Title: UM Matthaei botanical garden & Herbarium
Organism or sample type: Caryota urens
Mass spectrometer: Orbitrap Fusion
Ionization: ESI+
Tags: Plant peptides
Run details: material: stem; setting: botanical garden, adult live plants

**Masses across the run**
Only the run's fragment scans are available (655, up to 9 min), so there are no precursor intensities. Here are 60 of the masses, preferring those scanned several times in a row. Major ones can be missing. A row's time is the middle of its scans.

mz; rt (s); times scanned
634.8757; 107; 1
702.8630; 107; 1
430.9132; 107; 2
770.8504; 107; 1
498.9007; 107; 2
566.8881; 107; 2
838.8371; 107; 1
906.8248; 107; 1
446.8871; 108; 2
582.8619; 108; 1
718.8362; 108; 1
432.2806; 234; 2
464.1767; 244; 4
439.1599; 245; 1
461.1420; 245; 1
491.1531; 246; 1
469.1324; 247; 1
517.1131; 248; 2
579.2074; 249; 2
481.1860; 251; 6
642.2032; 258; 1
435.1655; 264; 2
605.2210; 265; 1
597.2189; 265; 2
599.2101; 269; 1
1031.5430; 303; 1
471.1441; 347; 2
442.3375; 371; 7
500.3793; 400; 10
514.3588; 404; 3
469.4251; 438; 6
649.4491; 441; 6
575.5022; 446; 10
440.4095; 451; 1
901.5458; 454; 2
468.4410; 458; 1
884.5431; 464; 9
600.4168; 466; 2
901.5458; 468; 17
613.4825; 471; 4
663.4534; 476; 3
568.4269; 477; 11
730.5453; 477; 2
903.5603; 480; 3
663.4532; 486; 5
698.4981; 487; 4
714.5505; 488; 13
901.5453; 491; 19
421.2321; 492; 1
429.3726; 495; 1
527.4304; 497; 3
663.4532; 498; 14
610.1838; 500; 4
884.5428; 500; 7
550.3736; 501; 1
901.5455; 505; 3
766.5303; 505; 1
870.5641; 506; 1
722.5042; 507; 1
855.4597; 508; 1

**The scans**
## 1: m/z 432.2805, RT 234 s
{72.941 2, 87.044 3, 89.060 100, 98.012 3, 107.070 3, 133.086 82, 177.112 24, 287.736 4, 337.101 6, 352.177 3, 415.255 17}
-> Likely Nonaethylene glycol, OCCOCCOCCOCCOCCOCCOCCOCCOCCO (C18H38O10, [M+NH4]+).
Peak formulas, by exact mass: 89.060: C4H9O2+ | 133.086: C6H13O3+ | 177.112: C8H17O4+ | 415.255: C18H39O10+ (NH3 lost)
Possible structures for C18H38O10 [M+NH4]+ (probability): Nonaethylene glycol, OCCOCCOCCOCCOCCOCCOCCOCCOCCO (87%) | none of these (13%)

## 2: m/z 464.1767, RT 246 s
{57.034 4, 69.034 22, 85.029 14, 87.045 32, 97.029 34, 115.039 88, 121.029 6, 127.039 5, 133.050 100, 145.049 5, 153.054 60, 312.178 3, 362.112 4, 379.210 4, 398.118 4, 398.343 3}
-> Tentative: Gaultherin (C19H26O12, [M+NH4]+), COC(=O)c1ccccc1OC1OC(COC2OCC(O)C(O)C2O)C(O)C(O)C1O, or a close isomer.
Peak formulas, by exact mass: 57.034: C3H5O+ | 69.034: C4H5O+ | 85.029: C4H5O2+ | 87.045: C4H7O2+ | 97.029: C5H5O2+ | 115.039: C5H7O3+ | 121.029: C7H5O2+ | 127.039: C6H7O3+ | 133.050: C5H9O4+ | 145.049: C6H9O4+ | 153.054: C8H9O3+

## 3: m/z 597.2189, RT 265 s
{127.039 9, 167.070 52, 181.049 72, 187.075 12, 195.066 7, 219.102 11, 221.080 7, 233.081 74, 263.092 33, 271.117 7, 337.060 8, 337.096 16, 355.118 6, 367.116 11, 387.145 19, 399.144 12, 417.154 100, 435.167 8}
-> [M+H]+ of C28H36O14; a weak lead is COc1cc(C(=O)C2COC(c3cc(OC)c(OC4OC(CO)C(O)C(O)C4O)c(OC)c3)C2CO)cc(OC)c1O or something close to it.
Peak formulas, by exact mass: 127.039: C6H7O3+ | 167.070: C9H11O3+ | 181.049: C9H9O4+ | 187.075: C12H11O2+ | 195.066: C10H11O4+ | 219.102: C13H15O3+ | 233.081: C13H13O4+ | 263.092: C14H15O5+ | 271.117: C13H19O6+ | 355.118: C20H19O6+ | 387.145: C21H23O7+ | 399.144: C22H23O7+ | 417.154: C22H25O8+ | 435.167: C22H27O9+

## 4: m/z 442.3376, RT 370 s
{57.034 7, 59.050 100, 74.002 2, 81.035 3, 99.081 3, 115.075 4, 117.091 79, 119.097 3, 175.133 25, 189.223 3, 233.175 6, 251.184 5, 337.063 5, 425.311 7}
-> Likely PPG (7), CC(O)COC(C)COC(C)COC(C)COC(C)COC(C)COC(C)CO (C21H44O8, [M+NH4]+). Likely class: Organooxygen compounds.
Peak formulas, by exact mass: 57.034: C3H5O+ | 59.050: C3H7O+ | 117.091: C6H13O2+ | 175.133: C9H19O3+ | 233.175: C12H25O4+ | 425.311: C21H45O8+ (NH3 lost)
Possible structures for C21H44O8 [M+NH4]+ (probability): PPG (7), CC(O)COC(C)COC(C)COC(C)COC(C)COC(C)COC(C)CO (86%) | CC(O)COCC(C)OCC(C)OCC(C)OCC(C)OCC(C)OCC(C)O (3%) | none of these (11%)

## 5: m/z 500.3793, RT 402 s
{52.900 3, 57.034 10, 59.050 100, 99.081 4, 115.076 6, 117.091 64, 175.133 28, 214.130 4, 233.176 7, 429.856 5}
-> Likely PPG (8), CC(O)COC(C)COC(C)COC(C)COC(C)COC(C)COC(C)COC(C)CO (C24H50O9, [M+NH4]+).
Peak formulas, by exact mass: 57.034: C3H5O+ | 59.050: C3H7O+ | 115.076: C6H11O2+ | 117.091: C6H13O2+ | 175.133: C9H19O3+ | 233.176: C12H25O4+
Possible structures for C24H50O9 [M+NH4]+ (probability): PPG (8), CC(O)COC(C)COC(C)COC(C)COC(C)COC(C)COC(C)COC(C)CO (72%) | CC(O)COC(C)COC(C)COC(C)COCC(C)OCC(C)OCC(C)OCC(C)O (6%) | none of these (22%)

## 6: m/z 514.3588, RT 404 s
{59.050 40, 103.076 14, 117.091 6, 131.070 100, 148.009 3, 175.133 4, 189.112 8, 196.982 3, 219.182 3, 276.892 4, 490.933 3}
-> Ion C24H52NO10+, likely [M+NH4]+ of C24H48O10; structure open.
Peak formulas, by exact mass: 59.050: C3H7O+ | 103.076: C5H11O2+ | 117.091: C6H13O2+ | 131.070: C6H11O3+ | 175.133: C9H19O3+ | 189.112: C9H17O4+
Possible structures for C24H48O10 [M+NH4]+ (probability): CC(O)COC(C)COC(C)COC(C)COC(C)COC(C)COC(C)COC(C)C(=O)O (in silico) (16%) | CC(O)COC(C)COC(C)COC(C)C(=O)OC(C)COC(C)COC(C)COC(C)CO (8%) | CC(O)COC(C)COC(C)COC(C)COC(C)COC(C)COC(C)COCCC(=O)O (4%) | none of these (72%)

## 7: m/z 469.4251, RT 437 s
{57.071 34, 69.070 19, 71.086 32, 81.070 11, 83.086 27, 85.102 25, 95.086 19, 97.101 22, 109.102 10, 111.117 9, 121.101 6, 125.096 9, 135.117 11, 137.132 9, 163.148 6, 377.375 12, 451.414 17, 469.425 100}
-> Likely the lipid MG 26:1 (C29H56O4, [M+H]+).
Peak formulas, by exact mass: 57.071: C4H9+ | 69.070: C5H9+ | 71.086: C5H11+ | 81.070: C6H9+ | 83.086: C6H11+ | 85.102: C6H13+ | 95.086: C7H11+ | 97.101: C7H13+ | 109.102: C8H13+ | 111.117: C8H15+ | 121.101: C9H13+ | 125.096: C8H13O+ | 135.117: C10H15+ | 137.132: C10H17+ | 163.148: C12H19+ | 451.414: C29H55O3+ (H2O lost) | 469.425: precursor

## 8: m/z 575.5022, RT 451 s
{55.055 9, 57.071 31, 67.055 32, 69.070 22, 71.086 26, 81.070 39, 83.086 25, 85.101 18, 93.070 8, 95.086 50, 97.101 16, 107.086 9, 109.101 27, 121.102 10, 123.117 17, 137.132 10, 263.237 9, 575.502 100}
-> Ion C37H67O4+, likely [M+H-H2O]+ of C37H68O5; structure open.
Peak formulas, by exact mass: 55.055: C4H7+ | 57.071: C4H9+ | 67.055: C5H7+ | 69.070: C5H9+ | 71.086: C5H11+ | 81.070: C6H9+ | 83.086: C6H11+ | 85.101: C6H13+ | 93.070: C7H9+ | 95.086: C7H11+ | 97.101: C7H13+ | 107.086: C8H11+ | 109.101: C8H13+ | 121.102: C9H13+ | 123.117: C9H15+ | 137.132: C10H17+ | 263.237: C18H31O+ | 575.502: precursor

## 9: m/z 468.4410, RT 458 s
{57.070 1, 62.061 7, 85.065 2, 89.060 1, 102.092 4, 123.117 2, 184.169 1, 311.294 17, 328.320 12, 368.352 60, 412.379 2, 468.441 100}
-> [M+H]+ of C29H57NO3; probably CCCCCCCCCCCCCCCCCC(=O)OCCN1C(C)(C)CC(O)CC1(C)C or a near isomer. Likely class: Fatty Acyls.
Peak formulas, by exact mass: 62.061: C2H8NO+ | 85.065: C5H9O+ | 102.092: C5H12NO+ | 311.294: C20H39O2+ | 328.320: C20H42NO2+ | 368.352: C23H46NO2+ | 468.441: precursor

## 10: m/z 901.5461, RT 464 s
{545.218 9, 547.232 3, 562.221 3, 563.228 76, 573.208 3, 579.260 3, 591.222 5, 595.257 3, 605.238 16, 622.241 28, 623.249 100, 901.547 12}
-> [M+H]+ of C55H72N4O7; a weak lead is C=CC1=C(C)C2=NC1=CC1=NC(=C(CC)C1=CO)C=c1[nH]c3c(c1C)C(=O)C(O)(C(=O)OC)C=3C1=NC(=C2)C(C)C1CCC(=O)OCC=C(C)CCCC(C)CCCC(C)CCCC(C)C or something close to it.
Peak formulas, by exact mass: 545.218: C33H29N4O4+ | 563.228: C33H31N4O5+ | 591.222: C34H31N4O6+ | 605.238: C35H33N4O6+ | 622.241: C35H34N4O7+• | 623.249: C35H35N4O7+ | 901.547: precursor

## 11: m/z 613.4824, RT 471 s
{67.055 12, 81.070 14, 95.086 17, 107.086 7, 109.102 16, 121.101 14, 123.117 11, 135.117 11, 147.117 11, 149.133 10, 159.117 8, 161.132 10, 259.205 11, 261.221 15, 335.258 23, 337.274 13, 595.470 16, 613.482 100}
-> Ion C39H65O5+, likely [M+H]+ of C39H64O5; structure open.
Peak formulas, by exact mass: 67.055: C5H7+ | 81.070: C6H9+ | 95.086: C7H11+ | 107.086: C8H11+ | 109.102: C8H13+ | 121.101: C9H13+ | 123.117: C9H15+ | 135.117: C10H15+ | 147.117: C11H15+ | 149.133: C11H17+ | 159.117: C12H15+ | 161.132: C12H17+ | 259.205: C18H27O+ | 261.221: C18H29O+ | 335.258: C21H35O3+ | 337.274: C21H37O3+ | 595.470: C39H63O4+ (H2O lost) | 613.482: precursor

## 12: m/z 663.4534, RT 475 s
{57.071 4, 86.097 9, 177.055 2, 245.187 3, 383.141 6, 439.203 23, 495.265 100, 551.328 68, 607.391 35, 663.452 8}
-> Neutral formula C42H63O4P ([M+H]+); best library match Tris(2,4-di-tert-butylphenyl)phosphate, SMILES CC(C)(C)c1ccc(OP(=O)(Oc2ccc(C(C)(C)C)cc2C(C)(C)C)Oc2ccc(C(C)(C)C)cc2C(C)(C)C)c(C(C)(C)C)c1.
Peak formulas, by exact mass: 383.141: C22H24O4P+ | 439.203: C26H32O4P+ | 495.265: C30H40O4P+ | 551.328: C34H48O4P+ | 607.391: C38H56O4P+ (C4H8 lost) | 663.452: precursor

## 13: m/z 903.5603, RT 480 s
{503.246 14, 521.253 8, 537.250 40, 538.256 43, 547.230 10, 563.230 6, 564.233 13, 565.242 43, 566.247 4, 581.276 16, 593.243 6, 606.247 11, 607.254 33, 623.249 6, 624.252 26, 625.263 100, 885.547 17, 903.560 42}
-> [M+H]+ of C55H74N4O7; a weak lead is C=Cc1c(C)c2cc3nc(c4c5nc(cc6[nH]c(cc1[nH]2)c(C)c6CC)C(C)=C5C(=O)OC4(O)C(=O)OC)C(CCC(=O)OCC=C(C)CCCC(C)CCCC(C)CCCC(C)C)C3C or something close to it.
Peak formulas, by exact mass: 537.250: C32H33N4O4+ | 538.256: C29H36N3O7+ | 563.230: C33H31N4O5+ | 565.242: C33H33N4O5+ | 581.276: C34H37N4O5+ | 593.243: C34H33N4O6+ | 606.247: C37H36NO7+ | 607.254: C35H35N4O6+ | 623.249: C35H35N4O7+ | 625.263: C35H37N4O7+ | 903.560: precursor

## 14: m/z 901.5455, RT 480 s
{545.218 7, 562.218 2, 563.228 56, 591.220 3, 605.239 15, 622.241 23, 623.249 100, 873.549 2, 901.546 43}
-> [M+H]+ of C55H72N4O7; a weak lead is C=CC1=C(C)C2=NC1=CC1=NC(=C(CC)C1=CO)C=c1[nH]c3c(c1C)C(=O)C(O)(C(=O)OC)C=3C1=NC(=C2)C(C)C1CCC(=O)OCC=C(C)CCCC(C)CCCC(C)CCCC(C)C or something close to it.
Peak formulas, by exact mass: 545.218: C33H29N4O4+ | 563.228: C33H31N4O5+ | 605.239: C35H33N4O6+ | 622.241: C35H34N4O7+• | 623.249: C35H35N4O7+ | 901.546: precursor

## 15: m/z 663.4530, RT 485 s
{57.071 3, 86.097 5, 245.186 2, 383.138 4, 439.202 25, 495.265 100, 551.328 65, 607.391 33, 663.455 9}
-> Putatively Tris(2,4-di-tert-butylphenyl)phosphate (C42H63O4P, [M+H]+): CC(C)(C)c1ccc(OP(=O)(Oc2ccc(C(C)(C)C)cc2C(C)(C)C)Oc2ccc(C(C)(C)C)cc2C(C)(C)C)c(C(C)(C)C)c1.
Peak formulas, by exact mass: 439.202: C26H32O4P+ | 495.265: C30H40O4P+ | 551.328: C34H48O4P+ | 607.391: C38H56O4P+ (C4H8 lost) | 663.455: precursor

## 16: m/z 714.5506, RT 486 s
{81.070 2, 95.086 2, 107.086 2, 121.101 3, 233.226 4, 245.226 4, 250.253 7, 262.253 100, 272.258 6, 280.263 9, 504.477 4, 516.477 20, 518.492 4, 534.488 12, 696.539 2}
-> Tentatively the lipid HexCer 34:2;O3 (C40H75NO9, [M+H]+).
Peak formulas, by exact mass: 233.226: C17H29+ | 245.226: C18H29+ | 250.253: C17H32N+ | 262.253: C18H32N+ | 272.258: C16H34NO2+ | 280.263: C18H34NO+ | 504.477: C33H62NO2+ | 516.477: C34H62NO2+ | 534.488: C34H64NO3+

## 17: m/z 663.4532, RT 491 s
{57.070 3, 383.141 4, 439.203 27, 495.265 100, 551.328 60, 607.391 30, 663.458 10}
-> [M+H]+, C42H63O4P, CC(C)(C)c1ccc(OP(=O)(Oc2ccc(C(C)(C)C)cc2C(C)(C)C)Oc2ccc(C(C)(C)C)cc2C(C)(C)C)c(C(C)(C)C)c1, Tris(2,4-di-tert-butylphenyl)phosphate [level 2].
Peak formulas, by exact mass: 383.141: C22H24O4P+ | 439.203: C26H32O4P+ | 495.265: C30H40O4P+ | 551.328: C34H48O4P+ | 607.391: C38H56O4P+ (C4H8 lost) | 663.458: precursor

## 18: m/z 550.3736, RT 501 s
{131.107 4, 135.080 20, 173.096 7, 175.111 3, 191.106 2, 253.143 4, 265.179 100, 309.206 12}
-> Tentatively CCCCOCCOCC(O)COc1ccc(C(C)(C)c2ccc(OCC(O)COCCCC)cc2)cc1 (C31H48O7, [M+NH4]+).
Peak formulas, by exact mass: 135.080: C9H11O+ | 173.096: C12H13O+ | 265.179: C16H25O3+ | 309.206: C18H29O4+
Possible structures for C31H48O7 [M+NH4]+ (probability): CCCCOCCOCC(O)COc1ccc(C(C)(C)c2ccc(OCC(O)COCCCC)cc2)cc1 (65%) | CC(C)COCCOCC(O)COc1ccc(C(C)(C)c2ccc(OCC(O)COCC(C)C)cc2)cc1 (in silico) (3%) | none of these (32%)

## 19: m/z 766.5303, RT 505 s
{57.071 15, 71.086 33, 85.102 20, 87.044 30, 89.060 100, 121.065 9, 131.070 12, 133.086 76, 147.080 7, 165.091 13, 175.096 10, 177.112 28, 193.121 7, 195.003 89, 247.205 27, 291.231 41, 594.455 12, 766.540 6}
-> [M+NH4]+ of C39H72O13; a weak lead is CCCCCCCCCc1ccc(OCCOCCOCCOCCOCCOCCOCCOCCOCCOCCOCCOCCO)cc1 or something close to it.
Peak formulas, by exact mass: 57.071: C4H9+ | 71.086: C5H11+ | 85.102: C6H13+ | 87.044: C4H7O2+ | 89.060: C4H9O2+ | 121.065: C8H9O+ | 131.070: C6H11O3+ | 133.086: C6H13O3+ | 147.080: C10H11O+ | 165.091: C10H13O2+ | 175.096: C8H15O4+ | 177.112: C8H17O4+ | 193.121: C12H17O2+ | 247.205: C17H27O+ | 291.231: C19H31O2+ | 766.540: precursor
Possible structures for C39H72O13 [M+NH4]+ (probability): CCCCCCCCCc1ccc(OCCOCCOCCOCCOCCOCCOCCOCCOCCOCCOCCOCCO)cc1 (34%) | CCCCCCC(C)(C)c1ccc(OCCOCCOCCOCCOCCOCCOCCOCCOCCOCCOCCOCCO)cc1 (10%) | CCC(C)CCC(CC)c1ccc(OCCOCCOCCOCCOCCOCCOCCOCCOCCOCCOCCOCCO)cc1 (6%) | CCCCC(CCCC)c1ccc(OCCOCCOCCOCCOCCOCCOCCOCCOCCOCCOCCOCCO)cc1 (3%) | none of these (47%)

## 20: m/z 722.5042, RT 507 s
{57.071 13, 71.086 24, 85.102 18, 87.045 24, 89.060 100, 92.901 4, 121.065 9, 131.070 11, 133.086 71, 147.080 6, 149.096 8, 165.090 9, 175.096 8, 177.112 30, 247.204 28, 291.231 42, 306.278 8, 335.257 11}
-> [M+NH4]+ of C37H68O12; a weak lead is CCCCCCCCCc1ccc(OCCOCCOCCOCCOCCOCCOCCOCCOCCOCCOCCO)cc1 or something close to it.
Peak formulas, by exact mass: 57.071: C4H9+ | 71.086: C5H11+ | 85.102: C6H13+ | 87.045: C4H7O2+ | 89.060: C4H9O2+ | 121.065: C8H9O+ | 131.070: C6H11O3+ | 133.086: C6H13O3+ | 147.080: C10H11O+ | 149.096: C10H13O+ | 165.090: C10H13O2+ | 175.096: C8H15O4+ | 177.112: C8H17O4+ | 306.278: C20H36NO+ | 335.257: C21H35O3+
Possible structures for C37H68O12 [M+NH4]+ (probability): CCCCCCCCCc1ccc(OCCOCCOCCOCCOCCOCCOCCOCCOCCOCCOCCO)cc1 (37%) | CCCCCCC(C)(C)c1ccc(OCCOCCOCCOCCOCCOCCOCCOCCOCCOCCOCCO)cc1 (11%) | CCC(C)CCC(CC)c1ccc(OCCOCCOCCOCCOCCOCCOCCOCCOCCOCCOCCO)cc1 (6%) | none of these (46%)

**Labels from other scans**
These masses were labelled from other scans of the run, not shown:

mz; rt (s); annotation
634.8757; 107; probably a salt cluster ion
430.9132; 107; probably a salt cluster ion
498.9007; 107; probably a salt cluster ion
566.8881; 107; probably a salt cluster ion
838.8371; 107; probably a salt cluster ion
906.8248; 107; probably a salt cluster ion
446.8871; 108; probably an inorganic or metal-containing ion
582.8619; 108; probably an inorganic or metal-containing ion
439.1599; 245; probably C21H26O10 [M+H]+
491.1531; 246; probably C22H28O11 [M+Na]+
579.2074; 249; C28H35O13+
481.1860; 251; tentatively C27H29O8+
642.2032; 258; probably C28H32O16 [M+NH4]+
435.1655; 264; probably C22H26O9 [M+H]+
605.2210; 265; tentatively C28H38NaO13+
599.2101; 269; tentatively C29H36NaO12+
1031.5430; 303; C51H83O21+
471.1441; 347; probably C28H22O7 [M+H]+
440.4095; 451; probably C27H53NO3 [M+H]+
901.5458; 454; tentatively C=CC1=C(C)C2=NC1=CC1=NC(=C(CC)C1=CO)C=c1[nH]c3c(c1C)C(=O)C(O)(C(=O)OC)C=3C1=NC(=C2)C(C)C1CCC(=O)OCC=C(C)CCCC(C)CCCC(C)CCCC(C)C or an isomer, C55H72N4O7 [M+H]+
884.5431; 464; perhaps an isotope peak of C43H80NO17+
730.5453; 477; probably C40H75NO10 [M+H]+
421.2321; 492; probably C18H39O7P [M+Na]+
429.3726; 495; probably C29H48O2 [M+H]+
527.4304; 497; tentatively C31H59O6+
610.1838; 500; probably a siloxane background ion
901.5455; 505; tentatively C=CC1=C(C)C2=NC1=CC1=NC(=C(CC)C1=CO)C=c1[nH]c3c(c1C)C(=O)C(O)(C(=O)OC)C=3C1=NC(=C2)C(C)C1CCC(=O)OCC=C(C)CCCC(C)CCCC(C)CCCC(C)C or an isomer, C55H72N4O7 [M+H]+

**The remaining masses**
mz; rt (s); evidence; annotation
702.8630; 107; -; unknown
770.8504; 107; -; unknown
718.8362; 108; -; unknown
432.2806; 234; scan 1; likely Nonaethylene glycol, C18H38O10 [M+NH4]+, usually a lab contaminant
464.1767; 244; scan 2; tentatively Gaultherin or an isomer, C19H26O12 [M+NH4]+
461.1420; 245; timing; probably [M+Na]+ of the molecule that gives 439.1599 (C21H26O10)
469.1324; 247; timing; probably [M+Na]+ of the molecule that gives 464.1767 (tentatively Gaultherin or an isomer)
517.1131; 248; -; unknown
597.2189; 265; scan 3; tentatively COc1cc(C(=O)C2COC(c3cc(OC)c(OC4OC(CO)C(O)C(O)C4O)c(OC)c3)C2CO)cc(OC)c1O or an isomer, C28H36O14 [M+H]+
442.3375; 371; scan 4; likely PPG (7), C21H44O8 [M+NH4]+, usually a lab contaminant
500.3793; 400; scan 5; likely PPG (8), C24H50O9 [M+NH4]+, usually a lab contaminant
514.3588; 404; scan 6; probably C24H48O10 [M+NH4]+
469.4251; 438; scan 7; likely MG 26:1, C29H56O4 [M+H]+
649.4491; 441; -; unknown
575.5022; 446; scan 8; probably C37H68O5 [M+H-H2O]+
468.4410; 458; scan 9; likely CCCCCCCCCCCCCCCCCC(=O)OCCN1C(C)(C)CC(O)CC1(C)C or an isomer, C29H57NO3 [M+H]+, usually a lab contaminant
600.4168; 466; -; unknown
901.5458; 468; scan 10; tentatively C=CC1=C(C)C2=NC1=CC1=NC(=C(CC)C1=CO)C=c1[nH]c3c(c1C)C(=O)C(O)(C(=O)OC)C=3C1=NC(=C2)C(C)C1CCC(=O)OCC=C(C)CCCC(C)CCCC(C)CCCC(C)C or an isomer, C55H72N4O7 [M+H]+
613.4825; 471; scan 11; probably C39H64O5 [M+H]+
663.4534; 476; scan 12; putatively Tris(2,4-di-tert-butylphenyl)phosphate, C42H63O4P [M+H]+, usually a lab contaminant
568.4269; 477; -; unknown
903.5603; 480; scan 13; tentatively C=Cc1c(C)c2cc3nc(c4c5nc(cc6[nH]c(cc1[nH]2)c(C)c6CC)C(C)=C5C(=O)OC4(O)C(=O)OC)C(CCC(=O)OCC=C(C)CCCC(C)CCCC(C)CCCC(C)C)C3C or an isomer, C55H74N4O7 [M+H]+
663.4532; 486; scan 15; putatively Tris(2,4-di-tert-butylphenyl)phosphate, C42H63O4P [M+H]+, usually a lab contaminant
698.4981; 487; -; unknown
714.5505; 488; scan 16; tentatively HexCer 34:2;O3, C40H75NO9 [M+H]+
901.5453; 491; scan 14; tentatively C=CC1=C(C)C2=NC1=CC1=NC(=C(CC)C1=CO)C=c1[nH]c3c(c1C)C(=O)C(O)(C(=O)OC)C=3C1=NC(=C2)C(C)C1CCC(=O)OCC=C(C)CCCC(C)CCCC(C)CCCC(C)C or an isomer, C55H72N4O7 [M+H]+
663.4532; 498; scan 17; putatively Tris(2,4-di-tert-butylphenyl)phosphate, C42H63O4P [M+H]+, usually a lab contaminant
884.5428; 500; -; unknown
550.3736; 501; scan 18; tentatively CCCCOCCOCC(O)COc1ccc(C(C)(C)c2ccc(OCC(O)COCCCC)cc2)cc1, C31H48O7 [M+NH4]+, usually a lab contaminant
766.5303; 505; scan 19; tentatively CCCCCCCCCc1ccc(OCCOCCOCCOCCOCCOCCOCCOCCOCCOCCOCCOCCO)cc1 or an isomer, C39H72O13 [M+NH4]+, usually a lab contaminant
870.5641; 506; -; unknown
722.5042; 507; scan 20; tentatively CCCCCCCCCc1ccc(OCCOCCOCCOCCOCCOCCOCCOCCOCCOCCOCCO)cc1 or an isomer, C37H68O12 [M+NH4]+, usually a lab contaminant
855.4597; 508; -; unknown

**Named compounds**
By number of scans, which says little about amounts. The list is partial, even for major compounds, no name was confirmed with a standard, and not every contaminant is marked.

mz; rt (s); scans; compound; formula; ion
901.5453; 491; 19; tentatively C=CC1=C(C)C2=NC1=CC1=NC(=C(CC)C1=CO)C=c1[nH]c3c(c1C)C(=O)C(O)(C(=O)OC)C=3C1=NC(=C2)C(C)C1CCC(=O)OCC=C(C)CCCC(C)CCCC(C)CCCC(C)C or an isomer; C55H72N4O7; [M+H]+
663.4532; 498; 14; putatively Tris(2,4-di-tert-butylphenyl)phosphate, usually a lab contaminant; C42H63O4P; [M+H]+
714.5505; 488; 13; tentatively HexCer 34:2;O3; C40H75NO9; [M+H]+
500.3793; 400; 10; likely PPG (8), usually a lab contaminant; C24H50O9; [M+NH4]+
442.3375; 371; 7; likely PPG (7), usually a lab contaminant; C21H44O8; [M+NH4]+
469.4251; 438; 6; likely MG 26:1; C29H56O4; [M+H]+
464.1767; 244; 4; tentatively Gaultherin or an isomer; C19H26O12; [M+NH4]+
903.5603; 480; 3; tentatively C=Cc1c(C)c2cc3nc(c4c5nc(cc6[nH]c(cc1[nH]2)c(C)c6CC)C(C)=C5C(=O)OC4(O)C(=O)OC)C(CCC(=O)OCC=C(C)CCCC(C)CCCC(C)CCCC(C)C)C3C or an isomer; C55H74N4O7; [M+H]+
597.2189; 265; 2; tentatively COc1cc(C(=O)C2COC(c3cc(OC)c(OC4OC(CO)C(O)C(O)C4O)c(OC)c3)C2CO)cc(OC)c1O or an isomer; C28H36O14; [M+H]+
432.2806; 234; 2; likely Nonaethylene glycol, usually a lab contaminant; C18H38O10; [M+NH4]+
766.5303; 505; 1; tentatively CCCCCCCCCc1ccc(OCCOCCOCCOCCOCCOCCOCCOCCOCCOCCOCCOCCO)cc1 or an isomer, usually a lab contaminant; C39H72O13; [M+NH4]+
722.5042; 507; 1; tentatively CCCCCCCCCc1ccc(OCCOCCOCCOCCOCCOCCOCCOCCOCCOCCOCCO)cc1 or an isomer, usually a lab contaminant; C37H68O12; [M+NH4]+
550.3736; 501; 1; tentatively CCCCOCCOCC(O)COc1ccc(C(C)(C)c2ccc(OCC(O)COCCCC)cc2)cc1, usually a lab contaminant; C31H48O7; [M+NH4]+
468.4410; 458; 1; likely CCCCCCCCCCCCCCCCCC(=O)OCCN1C(C)(C)CC(O)CC1(C)C or an isomer, usually a lab contaminant; C29H57NO3; [M+H]+